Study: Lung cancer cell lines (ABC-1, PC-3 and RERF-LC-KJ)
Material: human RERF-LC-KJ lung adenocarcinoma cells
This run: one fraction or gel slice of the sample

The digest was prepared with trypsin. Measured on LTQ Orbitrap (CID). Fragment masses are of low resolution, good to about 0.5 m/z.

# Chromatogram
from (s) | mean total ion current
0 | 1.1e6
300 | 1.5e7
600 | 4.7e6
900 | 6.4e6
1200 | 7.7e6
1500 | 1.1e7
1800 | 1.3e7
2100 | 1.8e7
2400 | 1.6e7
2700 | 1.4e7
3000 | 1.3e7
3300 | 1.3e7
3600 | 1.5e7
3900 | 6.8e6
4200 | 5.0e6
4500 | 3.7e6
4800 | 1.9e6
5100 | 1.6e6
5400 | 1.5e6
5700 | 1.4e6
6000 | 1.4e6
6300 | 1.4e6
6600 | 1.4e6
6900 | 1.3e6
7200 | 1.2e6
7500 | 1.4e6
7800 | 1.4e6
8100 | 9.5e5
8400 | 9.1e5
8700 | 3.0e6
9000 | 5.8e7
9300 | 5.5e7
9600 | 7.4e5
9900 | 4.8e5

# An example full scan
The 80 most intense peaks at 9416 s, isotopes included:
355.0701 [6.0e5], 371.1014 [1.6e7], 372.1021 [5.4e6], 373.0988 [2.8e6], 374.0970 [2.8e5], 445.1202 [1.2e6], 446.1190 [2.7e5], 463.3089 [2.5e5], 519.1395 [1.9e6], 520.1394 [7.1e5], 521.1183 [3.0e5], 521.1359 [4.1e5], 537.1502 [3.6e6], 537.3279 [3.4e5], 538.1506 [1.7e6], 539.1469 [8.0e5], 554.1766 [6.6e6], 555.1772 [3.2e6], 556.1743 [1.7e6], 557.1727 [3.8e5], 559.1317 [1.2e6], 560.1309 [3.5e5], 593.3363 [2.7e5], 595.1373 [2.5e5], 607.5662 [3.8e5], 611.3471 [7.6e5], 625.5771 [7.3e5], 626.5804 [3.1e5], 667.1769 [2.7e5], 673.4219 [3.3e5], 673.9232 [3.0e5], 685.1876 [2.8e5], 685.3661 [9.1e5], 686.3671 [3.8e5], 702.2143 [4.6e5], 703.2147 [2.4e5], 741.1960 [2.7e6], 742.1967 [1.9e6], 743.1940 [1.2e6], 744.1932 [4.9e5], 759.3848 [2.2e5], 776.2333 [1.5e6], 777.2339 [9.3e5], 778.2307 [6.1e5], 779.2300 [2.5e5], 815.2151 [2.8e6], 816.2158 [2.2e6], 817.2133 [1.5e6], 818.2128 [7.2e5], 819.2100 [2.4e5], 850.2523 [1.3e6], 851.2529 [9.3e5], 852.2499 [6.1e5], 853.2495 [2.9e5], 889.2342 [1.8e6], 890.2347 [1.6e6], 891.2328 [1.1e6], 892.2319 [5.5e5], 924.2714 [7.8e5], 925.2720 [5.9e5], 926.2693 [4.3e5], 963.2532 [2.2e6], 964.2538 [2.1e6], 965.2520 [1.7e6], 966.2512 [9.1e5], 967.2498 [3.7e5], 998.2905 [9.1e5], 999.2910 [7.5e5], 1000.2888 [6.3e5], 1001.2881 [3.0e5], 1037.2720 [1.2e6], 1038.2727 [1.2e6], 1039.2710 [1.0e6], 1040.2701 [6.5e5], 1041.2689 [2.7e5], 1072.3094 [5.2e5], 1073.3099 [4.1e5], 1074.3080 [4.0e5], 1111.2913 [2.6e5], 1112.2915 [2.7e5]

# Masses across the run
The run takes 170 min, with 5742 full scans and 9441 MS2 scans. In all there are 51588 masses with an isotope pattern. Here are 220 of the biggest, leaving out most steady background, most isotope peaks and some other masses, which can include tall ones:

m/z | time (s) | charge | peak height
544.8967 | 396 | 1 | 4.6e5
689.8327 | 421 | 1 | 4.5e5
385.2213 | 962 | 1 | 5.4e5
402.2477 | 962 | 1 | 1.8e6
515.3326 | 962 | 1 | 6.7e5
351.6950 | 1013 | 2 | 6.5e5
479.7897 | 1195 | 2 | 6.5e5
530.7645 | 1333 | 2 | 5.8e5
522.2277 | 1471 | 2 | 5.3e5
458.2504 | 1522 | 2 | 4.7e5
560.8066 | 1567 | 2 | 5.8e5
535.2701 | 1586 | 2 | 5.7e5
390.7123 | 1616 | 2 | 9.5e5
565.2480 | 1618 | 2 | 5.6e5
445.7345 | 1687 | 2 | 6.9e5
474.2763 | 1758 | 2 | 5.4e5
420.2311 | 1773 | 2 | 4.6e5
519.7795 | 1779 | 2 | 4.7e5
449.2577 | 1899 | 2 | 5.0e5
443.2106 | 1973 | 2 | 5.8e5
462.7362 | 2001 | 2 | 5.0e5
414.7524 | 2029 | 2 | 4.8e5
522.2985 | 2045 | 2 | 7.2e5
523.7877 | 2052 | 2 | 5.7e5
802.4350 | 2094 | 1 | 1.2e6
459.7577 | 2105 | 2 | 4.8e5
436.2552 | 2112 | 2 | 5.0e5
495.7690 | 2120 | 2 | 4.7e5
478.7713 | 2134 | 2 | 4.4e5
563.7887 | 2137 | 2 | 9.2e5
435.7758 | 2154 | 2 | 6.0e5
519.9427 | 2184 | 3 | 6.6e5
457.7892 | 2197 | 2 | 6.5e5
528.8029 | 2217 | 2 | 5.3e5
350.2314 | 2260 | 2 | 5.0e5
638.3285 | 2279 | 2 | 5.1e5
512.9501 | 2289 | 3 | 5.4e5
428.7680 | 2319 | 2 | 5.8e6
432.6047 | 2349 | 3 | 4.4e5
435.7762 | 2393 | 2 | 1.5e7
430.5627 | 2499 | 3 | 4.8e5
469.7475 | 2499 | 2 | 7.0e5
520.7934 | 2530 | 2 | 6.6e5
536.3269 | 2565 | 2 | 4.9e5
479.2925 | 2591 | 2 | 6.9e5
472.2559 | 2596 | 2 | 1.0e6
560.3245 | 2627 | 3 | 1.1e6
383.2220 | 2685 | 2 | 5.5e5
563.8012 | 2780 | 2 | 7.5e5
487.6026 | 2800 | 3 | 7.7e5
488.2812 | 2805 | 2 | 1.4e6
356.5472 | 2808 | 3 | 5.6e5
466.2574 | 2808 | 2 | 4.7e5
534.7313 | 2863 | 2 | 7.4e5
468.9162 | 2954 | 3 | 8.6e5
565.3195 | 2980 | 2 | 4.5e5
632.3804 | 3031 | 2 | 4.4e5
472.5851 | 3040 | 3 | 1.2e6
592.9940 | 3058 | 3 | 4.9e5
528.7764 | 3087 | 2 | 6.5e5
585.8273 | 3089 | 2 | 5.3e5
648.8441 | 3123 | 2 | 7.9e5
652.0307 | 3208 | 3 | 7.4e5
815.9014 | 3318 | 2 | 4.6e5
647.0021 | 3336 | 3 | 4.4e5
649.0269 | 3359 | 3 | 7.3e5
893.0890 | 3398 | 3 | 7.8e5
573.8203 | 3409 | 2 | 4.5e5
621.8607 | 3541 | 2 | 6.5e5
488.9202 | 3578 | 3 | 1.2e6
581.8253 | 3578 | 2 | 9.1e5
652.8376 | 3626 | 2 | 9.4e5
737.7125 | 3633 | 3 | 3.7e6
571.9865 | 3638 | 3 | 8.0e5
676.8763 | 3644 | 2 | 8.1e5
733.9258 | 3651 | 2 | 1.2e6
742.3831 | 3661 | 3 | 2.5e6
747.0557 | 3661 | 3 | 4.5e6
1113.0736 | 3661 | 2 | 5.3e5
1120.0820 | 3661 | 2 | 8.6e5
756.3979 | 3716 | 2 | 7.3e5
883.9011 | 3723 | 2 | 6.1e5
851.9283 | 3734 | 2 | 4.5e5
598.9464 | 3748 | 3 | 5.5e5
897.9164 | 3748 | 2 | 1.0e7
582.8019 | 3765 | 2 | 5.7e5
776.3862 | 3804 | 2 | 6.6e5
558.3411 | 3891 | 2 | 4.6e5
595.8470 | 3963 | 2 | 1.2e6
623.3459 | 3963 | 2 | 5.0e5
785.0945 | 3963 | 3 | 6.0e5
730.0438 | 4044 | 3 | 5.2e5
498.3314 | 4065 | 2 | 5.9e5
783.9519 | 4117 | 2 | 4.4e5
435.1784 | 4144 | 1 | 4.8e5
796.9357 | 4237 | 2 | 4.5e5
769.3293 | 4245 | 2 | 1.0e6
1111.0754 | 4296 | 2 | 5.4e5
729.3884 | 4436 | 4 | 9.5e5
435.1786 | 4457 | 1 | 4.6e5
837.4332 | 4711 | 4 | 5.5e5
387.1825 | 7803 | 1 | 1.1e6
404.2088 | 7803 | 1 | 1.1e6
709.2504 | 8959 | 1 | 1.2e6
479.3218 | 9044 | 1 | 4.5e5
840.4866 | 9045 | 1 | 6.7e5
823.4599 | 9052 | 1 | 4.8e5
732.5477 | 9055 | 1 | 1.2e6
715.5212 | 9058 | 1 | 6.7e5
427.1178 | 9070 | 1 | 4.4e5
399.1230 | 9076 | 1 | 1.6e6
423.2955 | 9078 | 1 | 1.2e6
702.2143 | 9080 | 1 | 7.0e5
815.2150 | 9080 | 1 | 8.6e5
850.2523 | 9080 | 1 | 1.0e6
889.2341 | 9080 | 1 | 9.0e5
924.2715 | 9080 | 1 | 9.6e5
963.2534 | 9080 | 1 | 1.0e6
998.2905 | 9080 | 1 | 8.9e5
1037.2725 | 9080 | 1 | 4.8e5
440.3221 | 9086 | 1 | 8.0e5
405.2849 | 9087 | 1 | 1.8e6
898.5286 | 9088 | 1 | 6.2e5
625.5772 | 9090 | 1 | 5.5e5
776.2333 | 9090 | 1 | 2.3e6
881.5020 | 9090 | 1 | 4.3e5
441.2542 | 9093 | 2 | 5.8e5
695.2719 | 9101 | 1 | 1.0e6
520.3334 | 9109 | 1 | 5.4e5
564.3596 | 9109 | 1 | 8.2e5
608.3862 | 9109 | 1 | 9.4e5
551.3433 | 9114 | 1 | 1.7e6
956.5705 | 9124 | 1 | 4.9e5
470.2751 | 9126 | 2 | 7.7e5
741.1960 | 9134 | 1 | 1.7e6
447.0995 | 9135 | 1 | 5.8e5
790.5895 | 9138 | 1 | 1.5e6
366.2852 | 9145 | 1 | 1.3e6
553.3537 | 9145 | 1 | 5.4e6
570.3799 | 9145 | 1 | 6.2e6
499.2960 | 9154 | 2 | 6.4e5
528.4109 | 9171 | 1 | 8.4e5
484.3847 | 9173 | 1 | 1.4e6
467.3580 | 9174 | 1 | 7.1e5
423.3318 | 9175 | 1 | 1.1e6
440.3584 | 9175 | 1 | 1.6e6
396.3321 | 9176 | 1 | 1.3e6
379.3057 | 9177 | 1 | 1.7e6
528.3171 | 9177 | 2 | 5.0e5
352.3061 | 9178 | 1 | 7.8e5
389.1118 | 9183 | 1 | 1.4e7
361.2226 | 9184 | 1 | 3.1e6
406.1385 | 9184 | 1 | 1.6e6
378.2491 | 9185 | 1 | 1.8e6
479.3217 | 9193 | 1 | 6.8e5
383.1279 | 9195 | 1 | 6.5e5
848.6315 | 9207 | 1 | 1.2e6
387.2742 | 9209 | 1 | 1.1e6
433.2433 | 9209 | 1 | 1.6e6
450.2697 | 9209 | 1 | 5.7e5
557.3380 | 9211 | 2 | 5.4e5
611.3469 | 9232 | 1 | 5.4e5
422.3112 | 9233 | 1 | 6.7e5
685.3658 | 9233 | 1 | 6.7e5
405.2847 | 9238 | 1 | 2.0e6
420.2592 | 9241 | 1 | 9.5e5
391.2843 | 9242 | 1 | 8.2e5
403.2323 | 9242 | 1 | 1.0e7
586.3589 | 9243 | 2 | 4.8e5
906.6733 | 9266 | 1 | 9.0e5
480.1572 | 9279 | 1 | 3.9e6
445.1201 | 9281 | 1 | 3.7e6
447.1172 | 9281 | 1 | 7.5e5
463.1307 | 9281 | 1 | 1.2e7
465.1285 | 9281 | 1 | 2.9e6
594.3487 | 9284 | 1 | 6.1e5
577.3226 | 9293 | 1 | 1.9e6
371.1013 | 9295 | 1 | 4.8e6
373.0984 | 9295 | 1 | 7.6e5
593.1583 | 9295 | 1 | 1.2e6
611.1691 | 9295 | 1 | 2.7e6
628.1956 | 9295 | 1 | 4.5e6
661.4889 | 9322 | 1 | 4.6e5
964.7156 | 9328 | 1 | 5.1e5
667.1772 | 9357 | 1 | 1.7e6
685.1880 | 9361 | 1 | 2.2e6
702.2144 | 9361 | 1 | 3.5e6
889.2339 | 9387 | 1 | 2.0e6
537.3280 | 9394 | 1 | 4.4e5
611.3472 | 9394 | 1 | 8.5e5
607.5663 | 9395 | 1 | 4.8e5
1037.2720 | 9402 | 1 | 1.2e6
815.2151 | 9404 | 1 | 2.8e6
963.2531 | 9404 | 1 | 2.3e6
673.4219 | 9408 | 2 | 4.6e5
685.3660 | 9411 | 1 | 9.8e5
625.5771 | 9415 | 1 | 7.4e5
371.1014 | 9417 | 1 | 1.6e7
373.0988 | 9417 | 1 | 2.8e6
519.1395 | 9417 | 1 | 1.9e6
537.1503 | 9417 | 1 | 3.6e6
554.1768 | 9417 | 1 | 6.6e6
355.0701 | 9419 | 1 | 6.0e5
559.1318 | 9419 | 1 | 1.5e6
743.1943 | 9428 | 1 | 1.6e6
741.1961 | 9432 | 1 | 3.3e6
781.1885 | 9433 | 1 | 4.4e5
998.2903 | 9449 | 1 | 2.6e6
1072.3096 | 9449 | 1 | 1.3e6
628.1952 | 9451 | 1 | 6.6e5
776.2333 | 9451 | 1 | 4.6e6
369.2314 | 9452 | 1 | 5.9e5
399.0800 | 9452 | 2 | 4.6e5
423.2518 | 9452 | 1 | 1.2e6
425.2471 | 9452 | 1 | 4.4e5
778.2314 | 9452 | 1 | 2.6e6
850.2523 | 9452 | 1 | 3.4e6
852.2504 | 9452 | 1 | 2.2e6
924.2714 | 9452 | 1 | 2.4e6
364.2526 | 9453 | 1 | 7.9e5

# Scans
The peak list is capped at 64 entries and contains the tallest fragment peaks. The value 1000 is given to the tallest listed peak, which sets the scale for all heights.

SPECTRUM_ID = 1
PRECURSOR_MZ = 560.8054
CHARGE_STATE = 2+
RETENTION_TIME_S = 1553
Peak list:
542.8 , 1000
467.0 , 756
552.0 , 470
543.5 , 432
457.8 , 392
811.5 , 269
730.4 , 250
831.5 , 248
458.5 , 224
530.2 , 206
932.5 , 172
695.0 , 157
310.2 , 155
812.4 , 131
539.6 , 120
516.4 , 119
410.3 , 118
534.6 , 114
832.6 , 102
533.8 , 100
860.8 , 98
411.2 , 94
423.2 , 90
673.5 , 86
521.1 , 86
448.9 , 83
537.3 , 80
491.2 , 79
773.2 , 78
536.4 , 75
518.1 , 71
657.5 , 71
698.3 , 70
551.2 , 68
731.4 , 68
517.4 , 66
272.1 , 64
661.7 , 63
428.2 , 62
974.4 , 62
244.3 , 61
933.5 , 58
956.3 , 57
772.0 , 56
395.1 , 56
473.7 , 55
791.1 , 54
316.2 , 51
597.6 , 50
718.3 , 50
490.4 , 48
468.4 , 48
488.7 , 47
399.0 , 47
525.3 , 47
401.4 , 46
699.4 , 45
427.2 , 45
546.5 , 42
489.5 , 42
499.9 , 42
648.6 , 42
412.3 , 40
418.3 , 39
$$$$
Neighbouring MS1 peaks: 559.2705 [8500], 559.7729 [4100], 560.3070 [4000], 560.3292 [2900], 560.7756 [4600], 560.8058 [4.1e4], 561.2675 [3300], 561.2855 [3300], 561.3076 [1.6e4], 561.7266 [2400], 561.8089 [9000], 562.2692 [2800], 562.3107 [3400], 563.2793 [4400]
Likeliest peptide: STTTGHLIYK
Probability: 99%
Source protein: Elongation factor 1-alpha 1 (EEF1A1, P68104) (or a close relative)
Matched peaks: 272.1 is b3-H2O+; 310.2 is y2+; 423.2 is y3+; 457.8 is y8-H2O++; 467.0 is y8++; 536.4 is y4+; 552.0 is p-H2O++; 673.5 is y5+; 698.3 is b7+; 730.4 is y6+; 731.4 is y6+ 13C; 811.5 is b8+; 812.4 is b8+ 13C; 831.5 is y7+; 832.6 is y7+ 13C; 932.5 is y8+; 933.5 is y8+ 13C

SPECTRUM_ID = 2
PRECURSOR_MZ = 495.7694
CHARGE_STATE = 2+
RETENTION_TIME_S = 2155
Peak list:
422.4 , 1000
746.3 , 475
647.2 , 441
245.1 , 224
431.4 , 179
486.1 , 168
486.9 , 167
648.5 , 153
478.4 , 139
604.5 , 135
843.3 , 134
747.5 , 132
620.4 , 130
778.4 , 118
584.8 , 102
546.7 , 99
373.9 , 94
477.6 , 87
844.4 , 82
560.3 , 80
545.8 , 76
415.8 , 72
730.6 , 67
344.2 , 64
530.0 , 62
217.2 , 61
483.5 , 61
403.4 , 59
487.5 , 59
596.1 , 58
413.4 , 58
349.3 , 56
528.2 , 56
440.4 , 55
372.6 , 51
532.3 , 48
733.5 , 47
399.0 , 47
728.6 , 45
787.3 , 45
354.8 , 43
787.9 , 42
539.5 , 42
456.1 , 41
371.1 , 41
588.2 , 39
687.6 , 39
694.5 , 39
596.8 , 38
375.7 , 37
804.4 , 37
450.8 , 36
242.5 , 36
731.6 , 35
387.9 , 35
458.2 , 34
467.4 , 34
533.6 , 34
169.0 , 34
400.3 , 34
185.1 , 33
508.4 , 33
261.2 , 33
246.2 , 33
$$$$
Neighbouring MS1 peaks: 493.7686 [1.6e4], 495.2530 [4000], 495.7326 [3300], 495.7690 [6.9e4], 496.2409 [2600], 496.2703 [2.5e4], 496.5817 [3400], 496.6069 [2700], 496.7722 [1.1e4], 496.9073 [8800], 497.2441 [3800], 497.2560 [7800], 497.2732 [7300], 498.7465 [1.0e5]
Likeliest peptide: FPVTDAVNK
Probability: 99%
Source protein: Plectin (PLEC, Q15149)
Matched peaks: 217.2 is a2+; 245.1 is b2+; 261.2 is y2+; 344.2 is b3+; 373.9 is y7++; 422.4 is y8++; 431.4 is y4+; 528.2 is y5-H2O+; 560.3 is b5+; 647.2 is y6+; 746.3 is y7+; 843.3 is y8+

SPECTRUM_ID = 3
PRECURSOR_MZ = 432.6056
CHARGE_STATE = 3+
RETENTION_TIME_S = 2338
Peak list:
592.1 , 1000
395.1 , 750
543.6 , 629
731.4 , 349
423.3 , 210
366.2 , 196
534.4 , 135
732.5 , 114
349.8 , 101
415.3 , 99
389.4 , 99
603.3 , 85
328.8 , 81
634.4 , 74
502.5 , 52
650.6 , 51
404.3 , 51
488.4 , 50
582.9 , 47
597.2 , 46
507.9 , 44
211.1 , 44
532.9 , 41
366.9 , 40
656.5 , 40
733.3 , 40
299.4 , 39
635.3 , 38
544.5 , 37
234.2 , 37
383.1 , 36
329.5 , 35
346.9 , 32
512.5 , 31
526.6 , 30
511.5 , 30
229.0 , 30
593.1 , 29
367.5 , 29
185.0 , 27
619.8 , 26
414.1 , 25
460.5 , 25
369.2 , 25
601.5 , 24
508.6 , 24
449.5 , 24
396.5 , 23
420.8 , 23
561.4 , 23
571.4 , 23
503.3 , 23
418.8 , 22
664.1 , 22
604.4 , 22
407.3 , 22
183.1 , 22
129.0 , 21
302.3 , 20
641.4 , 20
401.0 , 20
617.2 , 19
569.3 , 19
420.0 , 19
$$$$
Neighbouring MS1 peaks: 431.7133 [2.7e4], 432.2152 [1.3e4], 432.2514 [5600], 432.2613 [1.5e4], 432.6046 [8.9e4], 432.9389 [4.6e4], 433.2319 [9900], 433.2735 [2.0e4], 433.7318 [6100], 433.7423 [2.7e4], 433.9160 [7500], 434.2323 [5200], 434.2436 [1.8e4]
Likeliest peptide: LPATEKPVLLSK
Probability: 99%
Source protein: Hypoxia up-regulated protein 1 (HYOU1, Q9Y4L1)
Matched peaks: 211.1 is b2+; 234.2 is y2+; 328.8 is y6++; 366.2 is b4-NH3+; 383.1 is b4+; 395.1 is y11+++; 534.4 is y10-H2O++; 543.6 is y10++; 592.1 is y11++; 656.5 is y6+

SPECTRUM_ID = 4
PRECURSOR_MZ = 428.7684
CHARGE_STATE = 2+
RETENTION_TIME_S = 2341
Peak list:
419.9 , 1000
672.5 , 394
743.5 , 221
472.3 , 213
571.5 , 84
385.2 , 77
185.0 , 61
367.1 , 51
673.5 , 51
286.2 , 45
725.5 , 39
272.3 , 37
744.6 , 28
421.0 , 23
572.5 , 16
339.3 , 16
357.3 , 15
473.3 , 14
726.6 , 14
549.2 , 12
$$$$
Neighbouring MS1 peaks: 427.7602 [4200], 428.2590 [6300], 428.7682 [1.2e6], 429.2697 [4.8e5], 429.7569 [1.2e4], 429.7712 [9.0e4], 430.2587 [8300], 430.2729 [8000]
Likeliest peptide: VTIASLPR
Probability: 60%
Source protein: Inositol 1,4,5-triphosphate receptor associated 2 (IRAG2, Q12912), if the peptide is right
Matched peaks: 272.3 is y2+; 286.2 is a3+; 419.9 is p-H2O++; 472.3 is y4+ or b5+

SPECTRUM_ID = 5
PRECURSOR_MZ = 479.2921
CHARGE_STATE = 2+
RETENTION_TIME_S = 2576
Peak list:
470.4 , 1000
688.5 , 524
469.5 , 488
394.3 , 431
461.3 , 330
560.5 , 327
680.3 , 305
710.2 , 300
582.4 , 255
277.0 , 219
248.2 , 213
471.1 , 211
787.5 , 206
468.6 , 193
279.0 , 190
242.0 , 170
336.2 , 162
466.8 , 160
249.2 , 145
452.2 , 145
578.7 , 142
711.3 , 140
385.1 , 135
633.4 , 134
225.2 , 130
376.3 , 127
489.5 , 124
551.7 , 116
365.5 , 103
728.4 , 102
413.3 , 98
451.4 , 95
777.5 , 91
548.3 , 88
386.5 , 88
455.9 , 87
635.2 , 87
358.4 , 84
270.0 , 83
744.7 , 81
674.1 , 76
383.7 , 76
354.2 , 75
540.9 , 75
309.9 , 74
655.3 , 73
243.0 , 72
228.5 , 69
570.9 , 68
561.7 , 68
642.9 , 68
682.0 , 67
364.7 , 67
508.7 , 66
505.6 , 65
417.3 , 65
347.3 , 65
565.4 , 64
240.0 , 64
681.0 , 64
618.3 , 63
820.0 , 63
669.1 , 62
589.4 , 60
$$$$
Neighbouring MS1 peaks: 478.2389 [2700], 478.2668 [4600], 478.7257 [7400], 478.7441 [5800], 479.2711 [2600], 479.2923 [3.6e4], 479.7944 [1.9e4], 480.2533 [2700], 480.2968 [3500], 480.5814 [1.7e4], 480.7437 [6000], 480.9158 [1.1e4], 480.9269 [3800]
Likeliest peptide: GLVQALQTK
Probability: 99%
Source protein: Fatty acid synthase (FASN, P49327)
Matched peaks: 248.2 is y2+; 270.0 is b3+; 376.3 is y3+; 394.3 is y7++; 452.2 is b5-NH3+; 470.4 is p-H2O++; 489.5 is y4+; 560.5 is y5+; 565.4 is b6-NH3+; 582.4 is b6+; 688.5 is y6+; 710.2 is b7+; 711.3 is b7+ 13C; 787.5 is y7+

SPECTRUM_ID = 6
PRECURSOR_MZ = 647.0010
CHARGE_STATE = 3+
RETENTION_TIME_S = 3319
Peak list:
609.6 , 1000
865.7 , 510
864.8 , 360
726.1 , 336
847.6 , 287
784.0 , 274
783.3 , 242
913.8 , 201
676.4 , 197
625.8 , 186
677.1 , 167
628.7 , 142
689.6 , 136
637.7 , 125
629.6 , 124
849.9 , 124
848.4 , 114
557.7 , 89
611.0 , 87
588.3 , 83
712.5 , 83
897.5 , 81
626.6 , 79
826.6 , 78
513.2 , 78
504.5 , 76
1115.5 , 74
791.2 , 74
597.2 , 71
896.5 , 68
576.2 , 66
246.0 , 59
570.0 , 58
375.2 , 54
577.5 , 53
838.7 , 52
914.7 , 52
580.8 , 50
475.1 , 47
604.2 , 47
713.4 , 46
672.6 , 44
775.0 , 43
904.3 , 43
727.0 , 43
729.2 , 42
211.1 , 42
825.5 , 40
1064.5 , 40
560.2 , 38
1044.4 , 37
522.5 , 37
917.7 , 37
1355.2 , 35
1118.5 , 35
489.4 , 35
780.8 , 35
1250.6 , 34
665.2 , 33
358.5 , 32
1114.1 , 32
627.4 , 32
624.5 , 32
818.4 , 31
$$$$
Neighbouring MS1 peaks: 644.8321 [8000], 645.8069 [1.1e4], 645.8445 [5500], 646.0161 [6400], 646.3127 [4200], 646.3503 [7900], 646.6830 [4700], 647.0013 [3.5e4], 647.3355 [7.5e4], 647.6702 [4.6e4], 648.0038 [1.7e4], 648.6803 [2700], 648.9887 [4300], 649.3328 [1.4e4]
Likeliest peptide: LPYDVTPEQALAHEEVK
Probability: 99%
Source protein: Ras GTPase-activating-like protein IQGAP1 (IQGAP1, P46940)
Matched peaks: 211.1 is b2+; 375.2 is y3+; 489.4 is b4+; 522.5 is b9++; 557.7 is b10++; 577.5 is y10++; 588.3 is b5+; 609.6 is y16+++; 624.5 is y5-NH3+; 625.8 is y11++; 676.4 is y12++; 689.6 is b6+; 712.5 is y6+; 713.4 is y6+ 13C; 726.1 is y13++; 783.3 is b14++ or y14++; 825.5 is y7+; 847.6 is b15++; 864.8 is y15++; 896.5 is y8+; 913.8 is y16++; 1250.6 is y11+

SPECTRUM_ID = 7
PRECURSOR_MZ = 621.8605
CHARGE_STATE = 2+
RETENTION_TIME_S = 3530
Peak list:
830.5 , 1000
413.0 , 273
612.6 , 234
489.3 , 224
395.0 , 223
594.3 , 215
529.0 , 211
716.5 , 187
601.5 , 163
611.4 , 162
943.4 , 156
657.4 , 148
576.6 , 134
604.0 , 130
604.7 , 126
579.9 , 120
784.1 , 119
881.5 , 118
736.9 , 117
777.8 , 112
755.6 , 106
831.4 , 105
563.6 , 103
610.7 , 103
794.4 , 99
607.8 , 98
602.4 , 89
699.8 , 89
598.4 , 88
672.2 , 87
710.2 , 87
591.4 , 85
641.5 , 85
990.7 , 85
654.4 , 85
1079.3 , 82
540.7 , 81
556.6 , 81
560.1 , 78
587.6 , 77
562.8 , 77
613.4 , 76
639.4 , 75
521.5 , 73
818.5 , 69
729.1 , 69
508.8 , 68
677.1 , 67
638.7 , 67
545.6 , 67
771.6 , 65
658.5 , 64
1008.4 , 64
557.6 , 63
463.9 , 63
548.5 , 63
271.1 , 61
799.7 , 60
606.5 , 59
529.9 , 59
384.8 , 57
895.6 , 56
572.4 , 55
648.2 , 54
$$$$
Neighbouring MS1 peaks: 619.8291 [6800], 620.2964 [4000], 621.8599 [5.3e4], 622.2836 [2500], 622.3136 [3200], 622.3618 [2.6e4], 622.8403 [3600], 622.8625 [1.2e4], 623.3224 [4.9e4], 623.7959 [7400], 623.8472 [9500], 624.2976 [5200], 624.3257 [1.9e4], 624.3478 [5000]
Likeliest peptide: ADLINNLGTIAK
Probability: 99%
Source protein: Heat shock protein HSP 90-beta (HSP90AB1, P08238) (or a close relative)
Matched peaks: 413.0 is b4+; 489.3 is y5+; 529.0 is y10++; 716.5 is y7+; 794.4 is b8-NH3+; 830.5 is y8+; 831.4 is y8+ 13C; 895.6 is b9-NH3+; 943.4 is y9+; 1008.4 is b10-NH3+

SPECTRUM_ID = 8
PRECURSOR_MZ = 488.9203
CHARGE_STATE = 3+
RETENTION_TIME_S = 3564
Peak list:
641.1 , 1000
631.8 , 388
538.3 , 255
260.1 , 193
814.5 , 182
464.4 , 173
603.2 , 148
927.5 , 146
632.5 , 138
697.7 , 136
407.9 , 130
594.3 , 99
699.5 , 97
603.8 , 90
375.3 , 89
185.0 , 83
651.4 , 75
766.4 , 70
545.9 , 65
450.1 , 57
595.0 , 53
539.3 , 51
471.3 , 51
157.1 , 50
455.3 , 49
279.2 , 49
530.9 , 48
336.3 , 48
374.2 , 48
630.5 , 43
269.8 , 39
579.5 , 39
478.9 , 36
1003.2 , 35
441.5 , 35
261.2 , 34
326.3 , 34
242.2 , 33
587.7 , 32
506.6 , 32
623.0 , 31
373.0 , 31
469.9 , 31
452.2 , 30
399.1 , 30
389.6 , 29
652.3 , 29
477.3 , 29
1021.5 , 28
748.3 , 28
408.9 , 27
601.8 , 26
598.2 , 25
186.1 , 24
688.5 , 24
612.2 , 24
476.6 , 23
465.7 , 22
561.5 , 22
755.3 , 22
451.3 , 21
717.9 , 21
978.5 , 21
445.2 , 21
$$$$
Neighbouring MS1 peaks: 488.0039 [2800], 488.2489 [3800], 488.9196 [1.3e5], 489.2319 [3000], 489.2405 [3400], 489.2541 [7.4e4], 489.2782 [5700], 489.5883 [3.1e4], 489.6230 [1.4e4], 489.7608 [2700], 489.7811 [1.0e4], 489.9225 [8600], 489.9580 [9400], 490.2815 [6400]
Likeliest peptide: ALEHFTDLYDIK
Probability: 99%
Source protein: Clathrin heavy chain 1 (CLTC, Q00610)
Matched peaks: 242.2 is y2-H2O+; 260.1 is y2+; 326.3 is y5++; 375.3 is y3+; 407.9 is b7++; 464.4 is b8++; 538.3 is y4+; 539.3 is y4+ 13C; 545.9 is b9++; 594.3 is b10-H2O++; 603.2 is b10++; 631.8 is y10-H2O++; 641.1 is y10++; 651.4 is y5+; 652.3 is y5+ 13C; 697.7 is y11++; 699.5 is b6+; 766.4 is y6+; 814.5 is b7+; 927.5 is b8+

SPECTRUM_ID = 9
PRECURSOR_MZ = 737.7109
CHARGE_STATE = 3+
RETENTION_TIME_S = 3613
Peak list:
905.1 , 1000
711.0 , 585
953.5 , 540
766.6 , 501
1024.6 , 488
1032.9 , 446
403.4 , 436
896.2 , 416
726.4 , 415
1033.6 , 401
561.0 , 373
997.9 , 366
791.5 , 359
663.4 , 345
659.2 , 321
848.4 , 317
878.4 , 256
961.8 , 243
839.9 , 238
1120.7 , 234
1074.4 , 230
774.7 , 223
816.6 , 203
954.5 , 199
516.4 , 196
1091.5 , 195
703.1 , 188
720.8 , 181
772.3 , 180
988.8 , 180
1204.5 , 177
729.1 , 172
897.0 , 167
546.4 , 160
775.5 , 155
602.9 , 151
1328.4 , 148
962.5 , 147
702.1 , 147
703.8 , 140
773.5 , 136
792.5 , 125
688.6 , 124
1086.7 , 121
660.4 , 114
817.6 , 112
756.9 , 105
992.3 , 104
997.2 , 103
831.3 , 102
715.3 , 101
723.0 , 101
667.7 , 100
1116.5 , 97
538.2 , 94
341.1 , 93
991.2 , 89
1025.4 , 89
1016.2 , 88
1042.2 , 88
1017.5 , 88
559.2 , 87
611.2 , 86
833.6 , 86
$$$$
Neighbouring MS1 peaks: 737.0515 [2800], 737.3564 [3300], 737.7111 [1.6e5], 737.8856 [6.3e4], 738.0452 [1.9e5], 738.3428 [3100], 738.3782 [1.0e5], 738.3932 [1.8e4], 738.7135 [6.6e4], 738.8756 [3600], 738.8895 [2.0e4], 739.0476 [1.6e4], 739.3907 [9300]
Likeliest peptide: LGEHNIDVLEGNEQFINAAK
Probability: 99%
Source protein: Trypsin (P00761, Sus scrofa), a common contaminant
Matched peaks: 403.4 is y4+; 516.4 is y5+; 546.4 is y10++; 561.0 is b10++; 663.4 is y6+; 667.7 is y12++; 711.0 is b13++; 774.7 is y14++ or b14++; 791.5 is y7+; 792.5 is y7+ 13C; 831.3 is y15++; 848.4 is b15++; 878.4 is b8+; 896.2 is b16-H2O++; 905.1 is b16++; 997.9 is b18++; 1017.5 is y9-NH3+; 1032.9 is b19++; 1091.5 is y10+; 1120.7 is b10+

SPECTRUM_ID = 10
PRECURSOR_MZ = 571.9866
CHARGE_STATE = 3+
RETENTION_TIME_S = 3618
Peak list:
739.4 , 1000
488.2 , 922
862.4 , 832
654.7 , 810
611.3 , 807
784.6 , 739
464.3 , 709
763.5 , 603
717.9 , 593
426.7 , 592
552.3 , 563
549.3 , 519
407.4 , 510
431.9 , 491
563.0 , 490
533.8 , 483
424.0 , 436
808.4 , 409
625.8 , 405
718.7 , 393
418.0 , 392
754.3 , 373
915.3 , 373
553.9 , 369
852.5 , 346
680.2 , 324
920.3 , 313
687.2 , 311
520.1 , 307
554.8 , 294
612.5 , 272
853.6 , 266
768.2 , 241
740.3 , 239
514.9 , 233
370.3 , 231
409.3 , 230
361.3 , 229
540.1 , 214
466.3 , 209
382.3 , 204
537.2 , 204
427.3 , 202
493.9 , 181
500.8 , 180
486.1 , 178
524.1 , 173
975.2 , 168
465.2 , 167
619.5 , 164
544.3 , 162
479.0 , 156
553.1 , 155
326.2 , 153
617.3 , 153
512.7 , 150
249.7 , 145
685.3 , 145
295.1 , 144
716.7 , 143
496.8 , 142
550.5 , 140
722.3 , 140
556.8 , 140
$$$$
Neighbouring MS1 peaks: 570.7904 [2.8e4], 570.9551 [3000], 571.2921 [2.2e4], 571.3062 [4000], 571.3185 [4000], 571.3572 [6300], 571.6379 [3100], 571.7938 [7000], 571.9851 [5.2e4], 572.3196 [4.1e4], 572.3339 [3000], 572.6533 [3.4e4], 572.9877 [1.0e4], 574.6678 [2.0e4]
Likeliest peptide: LLHDQVGVIQFGPYK
Probability: 99%
Source protein: Coatomer subunit alpha (COPA, P53621)
Matched peaks: 370.3 is y6++; 382.3 is b7++; 407.4 is y3+; 426.7 is y7++; 431.9 is b8++; 464.3 is y4+; 465.2 is y4+ 13C; 488.2 is b9++; 552.3 is b10++; 611.3 is y5+; 612.5 is y5+ 13C; 625.8 is b11++; 654.7 is b12++; 722.3 is y6-NH3+; 739.4 is y6+; 740.3 is y6+ 13C; 763.5 is b7+; 784.6 is b14++; 852.5 is y7+; 862.4 is b8+

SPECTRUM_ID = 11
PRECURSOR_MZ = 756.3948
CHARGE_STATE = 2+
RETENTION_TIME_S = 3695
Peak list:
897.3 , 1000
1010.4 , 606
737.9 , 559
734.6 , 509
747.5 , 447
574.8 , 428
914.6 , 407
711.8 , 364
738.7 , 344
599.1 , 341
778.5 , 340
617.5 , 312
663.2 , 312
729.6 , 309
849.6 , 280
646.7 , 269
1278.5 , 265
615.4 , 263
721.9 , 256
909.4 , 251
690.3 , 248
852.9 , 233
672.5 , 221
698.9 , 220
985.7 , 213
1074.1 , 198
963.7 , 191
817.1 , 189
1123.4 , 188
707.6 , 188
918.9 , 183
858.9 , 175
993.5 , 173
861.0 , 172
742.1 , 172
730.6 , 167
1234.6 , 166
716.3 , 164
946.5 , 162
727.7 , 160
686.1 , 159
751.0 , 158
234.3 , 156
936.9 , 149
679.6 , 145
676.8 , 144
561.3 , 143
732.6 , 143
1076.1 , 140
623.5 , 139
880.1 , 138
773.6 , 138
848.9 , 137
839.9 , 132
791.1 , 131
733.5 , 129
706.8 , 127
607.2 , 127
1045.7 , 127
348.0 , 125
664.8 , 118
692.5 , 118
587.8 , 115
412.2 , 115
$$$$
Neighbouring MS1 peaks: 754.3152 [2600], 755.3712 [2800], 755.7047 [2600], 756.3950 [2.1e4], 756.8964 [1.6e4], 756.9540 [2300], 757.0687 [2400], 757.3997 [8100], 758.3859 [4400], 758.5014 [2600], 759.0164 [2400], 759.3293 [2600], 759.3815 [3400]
Likeliest peptide: IFQILYANEGESK
Probability: 99%
Source protein: Rho-associated protein kinase 2 (ROCK2, O75116)
Matched peaks: 234.3 is y2+; 615.4 is b5+; 663.2 is y6+; 716.3 is y7-H2O+; 734.6 is y7+; 747.5 is p-H2O++; 778.5 is b6+; 849.6 is b7+; 897.3 is y8+; 946.5 is b8-NH3+; 963.7 is b8+; 993.5 is y9-NH3+; 1010.4 is y9+; 1123.4 is y10+; 1234.6 is y11-NH3+; 1278.5 is b11+

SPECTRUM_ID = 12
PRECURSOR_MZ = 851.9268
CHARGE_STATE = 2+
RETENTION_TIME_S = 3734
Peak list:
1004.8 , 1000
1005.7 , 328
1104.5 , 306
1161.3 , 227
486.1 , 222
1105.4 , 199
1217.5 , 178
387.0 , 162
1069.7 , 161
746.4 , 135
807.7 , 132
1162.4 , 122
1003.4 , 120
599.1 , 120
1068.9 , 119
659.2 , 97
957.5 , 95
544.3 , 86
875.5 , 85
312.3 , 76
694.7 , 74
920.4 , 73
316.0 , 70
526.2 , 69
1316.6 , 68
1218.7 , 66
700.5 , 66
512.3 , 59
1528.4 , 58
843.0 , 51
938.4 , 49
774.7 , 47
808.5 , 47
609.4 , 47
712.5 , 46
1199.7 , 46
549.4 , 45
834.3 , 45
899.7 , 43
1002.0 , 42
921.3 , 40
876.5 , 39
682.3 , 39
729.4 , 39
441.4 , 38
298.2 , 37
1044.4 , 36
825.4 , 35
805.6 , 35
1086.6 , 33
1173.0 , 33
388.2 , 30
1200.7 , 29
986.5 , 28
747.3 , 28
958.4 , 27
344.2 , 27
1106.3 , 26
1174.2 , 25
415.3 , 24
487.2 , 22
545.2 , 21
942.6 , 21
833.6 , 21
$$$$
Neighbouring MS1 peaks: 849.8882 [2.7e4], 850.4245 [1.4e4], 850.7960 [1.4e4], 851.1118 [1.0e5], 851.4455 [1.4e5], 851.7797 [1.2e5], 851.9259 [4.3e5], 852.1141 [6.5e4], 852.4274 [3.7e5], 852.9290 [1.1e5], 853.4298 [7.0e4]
Likeliest peptide: [+42.0106]-SSVAVLTQESFAEHR
Probability: 99%
Source protein: Vigilin (HDLBP, Q00341)
Matched peaks: 298.2 is b3-H2O+; 312.3 is y2+; 316.0 is b3+; 387.0 is b4+; 388.2 is b4+ 13C; 441.4 is y3+; 486.1 is b5+; 487.2 is b5+ 13C; 512.3 is y4+; 599.1 is b6+; 609.4 is y10++; 659.2 is y5+; 682.3 is b7-H2O+; 700.5 is b7+; 729.4 is y6-NH3+; 746.4 is y6+; 747.3 is y6+ 13C; 843.0 is p-H2O++; 875.5 is y7+; 876.5 is y7+ 13C; 957.5 is b9+; 958.4 is b9+ 13C; 986.5 is y8-NH3+; 1003.4 is y8+; 1044.4 is b10+; 1104.5 is y9+; 1105.4 is y9+ 13C; 1217.5 is y10+; 1218.7 is y10+ 13C; 1316.6 is y11+

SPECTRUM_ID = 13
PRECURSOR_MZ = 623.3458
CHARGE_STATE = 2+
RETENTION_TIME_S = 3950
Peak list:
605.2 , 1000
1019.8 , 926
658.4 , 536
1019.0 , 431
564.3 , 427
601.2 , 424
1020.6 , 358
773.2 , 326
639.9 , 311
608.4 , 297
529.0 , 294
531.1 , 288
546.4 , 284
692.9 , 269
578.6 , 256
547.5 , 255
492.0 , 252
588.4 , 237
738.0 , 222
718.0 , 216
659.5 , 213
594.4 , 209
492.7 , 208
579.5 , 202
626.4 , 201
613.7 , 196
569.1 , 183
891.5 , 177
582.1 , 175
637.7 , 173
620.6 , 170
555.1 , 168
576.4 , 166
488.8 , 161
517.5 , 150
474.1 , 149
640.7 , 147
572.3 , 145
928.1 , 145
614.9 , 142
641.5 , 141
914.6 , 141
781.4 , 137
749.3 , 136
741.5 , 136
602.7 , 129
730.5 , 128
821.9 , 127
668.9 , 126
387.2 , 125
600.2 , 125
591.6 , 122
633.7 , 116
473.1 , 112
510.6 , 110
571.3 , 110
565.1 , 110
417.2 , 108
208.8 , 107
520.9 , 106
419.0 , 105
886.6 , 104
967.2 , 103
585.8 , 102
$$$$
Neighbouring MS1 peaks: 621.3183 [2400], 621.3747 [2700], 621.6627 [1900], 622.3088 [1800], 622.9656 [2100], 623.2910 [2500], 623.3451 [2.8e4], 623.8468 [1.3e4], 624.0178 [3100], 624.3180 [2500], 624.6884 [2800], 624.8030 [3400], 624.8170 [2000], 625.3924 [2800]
Likeliest peptide: LLDMDGIIVEK
Probability: 95%
Source protein: Eukaryotic translation initiation factor 3 subunit A (EIF3A, Q14152)
Matched peaks: 387.2 is y7++; 473.1 is b4+; 588.4 is b5+; 601.2 is y5+; 658.4 is y6+; 659.5 is y6+ 13C; 773.2 is y7+; 1019.8 is y9+; 1020.6 is y9+ 13C

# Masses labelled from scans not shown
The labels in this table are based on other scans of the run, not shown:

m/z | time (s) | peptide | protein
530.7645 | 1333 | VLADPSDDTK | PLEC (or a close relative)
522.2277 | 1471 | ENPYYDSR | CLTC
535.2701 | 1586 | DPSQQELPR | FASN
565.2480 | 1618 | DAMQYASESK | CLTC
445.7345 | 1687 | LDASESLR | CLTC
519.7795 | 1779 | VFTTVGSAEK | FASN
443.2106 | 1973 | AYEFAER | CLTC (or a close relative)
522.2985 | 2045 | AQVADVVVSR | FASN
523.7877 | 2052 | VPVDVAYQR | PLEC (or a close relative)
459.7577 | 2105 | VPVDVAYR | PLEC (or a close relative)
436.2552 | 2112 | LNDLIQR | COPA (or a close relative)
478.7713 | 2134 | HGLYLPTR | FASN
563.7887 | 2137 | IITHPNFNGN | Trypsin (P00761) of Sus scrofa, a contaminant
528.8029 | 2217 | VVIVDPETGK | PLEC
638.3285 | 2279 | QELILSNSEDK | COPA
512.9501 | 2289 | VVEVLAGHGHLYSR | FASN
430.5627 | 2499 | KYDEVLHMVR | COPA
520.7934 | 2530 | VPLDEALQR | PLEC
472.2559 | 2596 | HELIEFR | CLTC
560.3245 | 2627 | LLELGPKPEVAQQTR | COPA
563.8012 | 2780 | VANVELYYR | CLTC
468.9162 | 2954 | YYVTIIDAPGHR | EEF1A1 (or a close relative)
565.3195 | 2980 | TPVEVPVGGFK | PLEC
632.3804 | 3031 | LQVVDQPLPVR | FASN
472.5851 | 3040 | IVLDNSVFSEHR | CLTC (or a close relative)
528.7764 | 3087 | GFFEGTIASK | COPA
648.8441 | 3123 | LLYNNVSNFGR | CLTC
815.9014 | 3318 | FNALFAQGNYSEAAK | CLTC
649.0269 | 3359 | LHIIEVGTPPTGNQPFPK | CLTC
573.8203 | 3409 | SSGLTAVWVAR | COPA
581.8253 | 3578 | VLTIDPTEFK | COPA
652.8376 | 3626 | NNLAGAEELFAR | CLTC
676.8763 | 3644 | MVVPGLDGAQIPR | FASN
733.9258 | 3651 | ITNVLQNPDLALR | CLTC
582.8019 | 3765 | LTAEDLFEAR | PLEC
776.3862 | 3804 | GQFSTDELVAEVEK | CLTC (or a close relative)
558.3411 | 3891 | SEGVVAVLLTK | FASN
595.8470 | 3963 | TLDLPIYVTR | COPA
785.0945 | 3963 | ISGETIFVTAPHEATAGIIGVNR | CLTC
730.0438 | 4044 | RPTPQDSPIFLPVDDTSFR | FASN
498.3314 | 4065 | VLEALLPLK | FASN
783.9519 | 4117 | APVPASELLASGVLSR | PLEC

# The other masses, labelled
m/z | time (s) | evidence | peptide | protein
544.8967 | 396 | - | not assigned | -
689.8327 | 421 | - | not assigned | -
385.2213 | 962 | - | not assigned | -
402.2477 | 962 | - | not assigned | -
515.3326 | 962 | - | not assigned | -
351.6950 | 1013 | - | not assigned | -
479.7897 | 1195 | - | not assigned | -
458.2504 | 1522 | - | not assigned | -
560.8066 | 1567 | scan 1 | STTTGHLIYK | EEF1A1 (or a close relative)
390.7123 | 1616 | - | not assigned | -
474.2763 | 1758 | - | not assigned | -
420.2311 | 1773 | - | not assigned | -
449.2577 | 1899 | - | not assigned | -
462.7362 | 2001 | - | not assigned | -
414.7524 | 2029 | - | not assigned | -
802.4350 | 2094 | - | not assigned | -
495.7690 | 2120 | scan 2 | FPVTDAVNK | PLEC
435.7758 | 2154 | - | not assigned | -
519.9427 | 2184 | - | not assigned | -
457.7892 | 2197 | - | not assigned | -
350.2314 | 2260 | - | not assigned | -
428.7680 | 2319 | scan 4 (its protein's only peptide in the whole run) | VTIASLPR (uncertain) | IRAG2, if the peptide is right (rests on one peptide)
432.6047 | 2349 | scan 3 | LPATEKPVLLSK | HYOU1
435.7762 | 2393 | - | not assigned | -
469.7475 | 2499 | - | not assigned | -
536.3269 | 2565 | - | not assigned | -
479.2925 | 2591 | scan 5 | GLVQALQTK | FASN
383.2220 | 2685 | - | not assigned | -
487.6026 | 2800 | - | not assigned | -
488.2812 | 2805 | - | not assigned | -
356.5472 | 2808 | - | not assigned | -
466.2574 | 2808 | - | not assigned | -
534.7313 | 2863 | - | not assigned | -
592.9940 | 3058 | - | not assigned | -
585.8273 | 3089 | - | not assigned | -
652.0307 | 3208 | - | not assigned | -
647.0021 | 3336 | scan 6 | LPYDVTPEQALAHEEVK | IQGAP1
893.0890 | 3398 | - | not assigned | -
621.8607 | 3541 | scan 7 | ADLINNLGTIAK | HSP90AB1 (or a close relative)
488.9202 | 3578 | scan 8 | ALEHFTDLYDIK | CLTC
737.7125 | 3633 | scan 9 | LGEHNIDVLEGNEQFINAAK | Trypsin (P00761) of Sus scrofa, a contaminant
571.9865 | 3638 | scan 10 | LLHDQVGVIQFGPYK | COPA
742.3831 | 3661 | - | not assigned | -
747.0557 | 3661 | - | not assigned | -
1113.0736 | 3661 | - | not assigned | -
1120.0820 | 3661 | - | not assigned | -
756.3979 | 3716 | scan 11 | IFQILYANEGESK | ROCK2
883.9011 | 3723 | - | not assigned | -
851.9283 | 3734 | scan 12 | [+42.0106]-SSVAVLTQESFAEHR | HDLBP
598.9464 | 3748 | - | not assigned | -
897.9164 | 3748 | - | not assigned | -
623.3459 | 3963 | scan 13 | LLDMDGIIVEK | EIF3A
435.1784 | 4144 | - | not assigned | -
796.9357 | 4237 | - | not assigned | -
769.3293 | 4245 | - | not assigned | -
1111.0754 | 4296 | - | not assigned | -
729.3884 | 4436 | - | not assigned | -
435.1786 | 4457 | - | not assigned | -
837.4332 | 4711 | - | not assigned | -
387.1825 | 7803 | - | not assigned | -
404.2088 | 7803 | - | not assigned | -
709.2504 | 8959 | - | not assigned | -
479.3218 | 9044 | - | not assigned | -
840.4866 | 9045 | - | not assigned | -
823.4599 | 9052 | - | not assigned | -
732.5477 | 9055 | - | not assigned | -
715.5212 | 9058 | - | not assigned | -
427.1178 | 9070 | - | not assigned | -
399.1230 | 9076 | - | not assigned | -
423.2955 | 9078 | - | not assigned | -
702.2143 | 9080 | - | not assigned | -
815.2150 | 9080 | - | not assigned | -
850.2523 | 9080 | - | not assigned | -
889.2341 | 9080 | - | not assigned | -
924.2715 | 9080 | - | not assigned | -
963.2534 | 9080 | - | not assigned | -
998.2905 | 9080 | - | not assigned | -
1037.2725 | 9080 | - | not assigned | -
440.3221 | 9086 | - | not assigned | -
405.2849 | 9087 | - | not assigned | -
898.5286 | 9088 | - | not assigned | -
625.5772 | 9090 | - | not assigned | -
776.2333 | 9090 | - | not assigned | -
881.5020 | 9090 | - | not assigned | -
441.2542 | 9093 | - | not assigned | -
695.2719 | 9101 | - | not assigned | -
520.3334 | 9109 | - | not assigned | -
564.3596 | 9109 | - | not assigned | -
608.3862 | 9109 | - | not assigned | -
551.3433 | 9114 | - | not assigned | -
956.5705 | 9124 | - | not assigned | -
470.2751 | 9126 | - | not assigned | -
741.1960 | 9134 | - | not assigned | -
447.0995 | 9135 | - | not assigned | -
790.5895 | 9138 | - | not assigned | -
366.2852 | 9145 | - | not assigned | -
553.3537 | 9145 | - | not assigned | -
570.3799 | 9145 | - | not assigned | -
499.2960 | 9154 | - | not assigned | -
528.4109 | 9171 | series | probably an ethoxylated polymer, one of a series 44.026 Da apart in neutral mass | -
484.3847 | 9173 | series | probably an ethoxylated polymer, one of a series 44.026 Da apart in neutral mass | -
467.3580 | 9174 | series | probably an ethoxylated polymer, one of a series 44.026 Da apart in neutral mass | -
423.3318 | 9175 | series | probably an ethoxylated polymer, one of a series 44.026 Da apart in neutral mass | -
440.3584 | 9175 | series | probably an ethoxylated polymer, one of a series 44.026 Da apart in neutral mass | -
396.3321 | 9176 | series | probably an ethoxylated polymer, one of a series 44.026 Da apart in neutral mass | -
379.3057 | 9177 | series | probably an ethoxylated polymer, one of a series 44.026 Da apart in neutral mass | -
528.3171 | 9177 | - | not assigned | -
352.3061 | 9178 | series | probably an ethoxylated polymer, one of a series 44.026 Da apart in neutral mass | -
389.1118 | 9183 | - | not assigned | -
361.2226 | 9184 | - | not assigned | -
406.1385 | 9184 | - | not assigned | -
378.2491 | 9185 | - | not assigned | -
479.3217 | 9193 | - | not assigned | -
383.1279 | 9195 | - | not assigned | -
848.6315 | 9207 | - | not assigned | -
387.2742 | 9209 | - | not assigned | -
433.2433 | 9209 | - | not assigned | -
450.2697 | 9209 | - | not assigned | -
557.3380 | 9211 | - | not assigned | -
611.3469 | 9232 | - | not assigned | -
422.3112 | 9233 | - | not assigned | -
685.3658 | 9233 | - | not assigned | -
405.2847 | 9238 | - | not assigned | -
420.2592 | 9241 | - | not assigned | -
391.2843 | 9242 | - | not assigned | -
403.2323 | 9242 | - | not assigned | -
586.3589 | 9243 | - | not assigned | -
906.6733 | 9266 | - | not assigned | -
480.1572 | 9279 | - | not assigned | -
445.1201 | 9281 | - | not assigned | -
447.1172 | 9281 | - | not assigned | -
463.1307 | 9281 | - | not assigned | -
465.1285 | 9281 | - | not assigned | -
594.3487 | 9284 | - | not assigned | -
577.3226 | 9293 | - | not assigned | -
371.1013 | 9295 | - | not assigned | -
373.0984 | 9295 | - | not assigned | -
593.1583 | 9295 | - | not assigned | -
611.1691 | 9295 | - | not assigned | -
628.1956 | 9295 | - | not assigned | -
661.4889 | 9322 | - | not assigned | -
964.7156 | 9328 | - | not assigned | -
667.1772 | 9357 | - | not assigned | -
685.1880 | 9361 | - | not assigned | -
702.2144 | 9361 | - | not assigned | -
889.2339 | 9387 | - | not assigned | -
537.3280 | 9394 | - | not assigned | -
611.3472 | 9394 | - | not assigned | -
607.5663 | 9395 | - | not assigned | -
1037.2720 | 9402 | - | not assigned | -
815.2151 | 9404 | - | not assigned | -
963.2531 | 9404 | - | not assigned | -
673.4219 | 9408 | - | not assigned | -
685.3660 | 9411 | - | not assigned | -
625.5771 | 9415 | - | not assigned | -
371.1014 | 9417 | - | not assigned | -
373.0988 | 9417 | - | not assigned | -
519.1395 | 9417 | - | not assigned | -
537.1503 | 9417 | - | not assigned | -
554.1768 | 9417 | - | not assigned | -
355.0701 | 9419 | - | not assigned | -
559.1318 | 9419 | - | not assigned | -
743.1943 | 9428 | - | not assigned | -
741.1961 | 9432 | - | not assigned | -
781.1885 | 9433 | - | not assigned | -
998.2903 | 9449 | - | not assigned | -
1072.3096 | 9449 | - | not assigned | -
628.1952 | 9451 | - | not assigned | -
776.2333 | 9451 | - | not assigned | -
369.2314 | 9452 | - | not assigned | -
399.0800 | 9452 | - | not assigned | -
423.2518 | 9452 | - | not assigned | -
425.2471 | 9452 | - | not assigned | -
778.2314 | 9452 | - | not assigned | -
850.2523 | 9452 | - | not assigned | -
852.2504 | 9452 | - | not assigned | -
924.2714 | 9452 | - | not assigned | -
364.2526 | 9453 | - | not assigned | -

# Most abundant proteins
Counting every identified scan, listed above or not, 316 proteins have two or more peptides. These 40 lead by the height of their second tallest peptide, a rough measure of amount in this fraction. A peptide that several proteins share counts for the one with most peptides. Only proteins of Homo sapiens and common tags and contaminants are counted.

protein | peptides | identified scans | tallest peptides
Trypsin (P00761, Sus scrofa), a common contaminant | 9 | 21 | 9.3e6 3.7e6 9.6e5
Clathrin heavy chain 1 (CLTC, Q00610) | 54 | 80 | 1.2e6 1.2e6 1.2e6
Coatomer subunit alpha (COPA, P53621) | 41 | 53 | 1.2e6 1.1e6 9.1e5
Elongation factor 1-alpha 1 (EEF1A1, P68104) (or a close relative) | 8 | 15 | 1.5e6 8.6e5 5.8e5
Fatty acid synthase (FASN, P49327) | 70 | 90 | 8.1e5 7.2e5 6.9e5
Plectin (PLEC, Q15149) | 112 | 122 | 6.6e5 6.3e5 5.8e5
Ubiquitin-ribosomal protein eL40 fusion protein (UBA52, P62987) (or a close relative) | 4 | 7 | 1.1e6 5.1e5 3.2e5
Hypoxia up-regulated protein 1 (HYOU1, Q9Y4L1) | 29 | 35 | 4.4e5 4.3e5 3.5e5
Heat shock protein HSP 90-beta (HSP90AB1, P08238) | 23 | 24 | 6.5e5 4.2e5 3.4e5
Ras GTPase-activating-like protein IQGAP1 (IQGAP1, P46940) | 39 | 47 | 4.4e5 4.1e5 4.1e5
Bifunctional glutamate/proline--tRNA ligase (EPRS1, P07814) | 39 | 47 | 4.2e5 4.1e5 4.0e5
Isoleucine--tRNA ligase, cytoplasmic (IARS1, P41252) | 29 | 32 | 4.3e5 4.1e5 3.2e5
Vigilin (HDLBP, Q00341) | 28 | 31 | 4.5e5 3.6e5 3.0e5
Integrin alpha-2 (ITGA2, P17301) | 24 | 28 | 4.5e5 3.6e5 3.6e5
Kinectin (KTN1, Q86UP2) | 37 | 40 | 3.8e5 3.5e5 1.9e5
Eukaryotic translation initiation factor 3 subunit A (EIF3A, Q14152) | 35 | 39 | 5.0e5 3.5e5 2.3e5
Actin, cytoplasmic 1 (ACTB, P60709) (or a close relative) | 11 | 13 | 3.5e5 3.4e5 3.4e5
Filamin-B (FLNB, O75369) | 65 | 72 | 3.2e5 3.2e5 3.0e5
Neuroblast differentiation-associated protein AHNAK (AHNAK, Q09666) | 49 | 49 | 3.4e5 3.2e5 2.3e5
Ribosome-binding protein 1 (RRBP1, Q9P2E9) | 44 | 47 | 4.1e5 3.1e5 3.0e5
Microtubule-associated protein 4 (MAP4, P27816) | 34 | 38 | 3.7e5 3.0e5 2.9e5
Sarcoplasmic/endoplasmic reticulum calcium ATPase 2 (ATP2A2, P16615) | 19 | 21 | 3.5e5 3.0e5 2.4e5
Leucine-rich PPR motif-containing protein, mitochondrial (LRPPRC, P42704) | 35 | 36 | 3.1e5 2.7e5 2.3e5
L-lactate dehydrogenase A chain (LDHA, P00338) | 7 | 7 | 3.1e5 2.6e5 1.5e5
Amino acid transporter heavy chain SLC3A2 (SLC3A2, P08195) | 16 | 16 | 3.8e5 2.5e5 2.4e5
Syndecan-1 (SDC1, P18827) | 5 | 7 | 2.6e5 2.4e5 1.2e5
Protein diaphanous homolog 1 (DIAPH1, O60610) | 28 | 31 | 2.6e5 2.3e5 2.1e5
Valine--tRNA ligase (VARS1, P26640) | 21 | 23 | 3.1e5 2.3e5 2.0e5
Sodium/potassium-transporting ATPase subunit alpha-1 (ATP1A1, P05023) | 18 | 19 | 2.6e5 2.2e5 2.2e5
CD44 antigen (CD44, P16070) | 7 | 10 | 2.9e5 2.2e5 2.0e5
ATP-dependent RNA helicase A (DHX9, Q08211) | 21 | 23 | 2.7e5 2.1e5 1.8e5
Eukaryotic translation initiation factor 5B (EIF5B, O60841) | 16 | 16 | 2.1e5 2.1e5 1.7e5
Rho-associated protein kinase 2 (ROCK2, O75116) | 31 | 32 | 7.3e5 2.0e5 1.5e5
Heterogeneous nuclear ribonucleoprotein U (HNRNPU, Q00839) | 14 | 14 | 2.2e5 1.9e5 1.9e5
CAP-Gly domain-containing linker protein 1 (CLIP1, P30622) | 42 | 43 | 2.1e5 1.8e5 1.7e5
Splicing factor 3B subunit 1 (SF3B1, O75533) | 22 | 26 | 2.6e5 1.8e5 1.8e5
Inverted formin-2 (INF2, Q27J81) | 16 | 17 | 2.3e5 1.8e5 1.7e5
Reticulon-4 (RTN4, Q9NQC3) | 4 | 4 | 2.4e5 1.8e5 4.5e4
Desmoplakin (DSP, P15924) | 49 | 50 | 1.7e5 1.7e5 1.7e5
Tight junction protein 2 (TJP2, Q9UDY2) | 31 | 34 | 2.4e5 1.7e5 1.7e5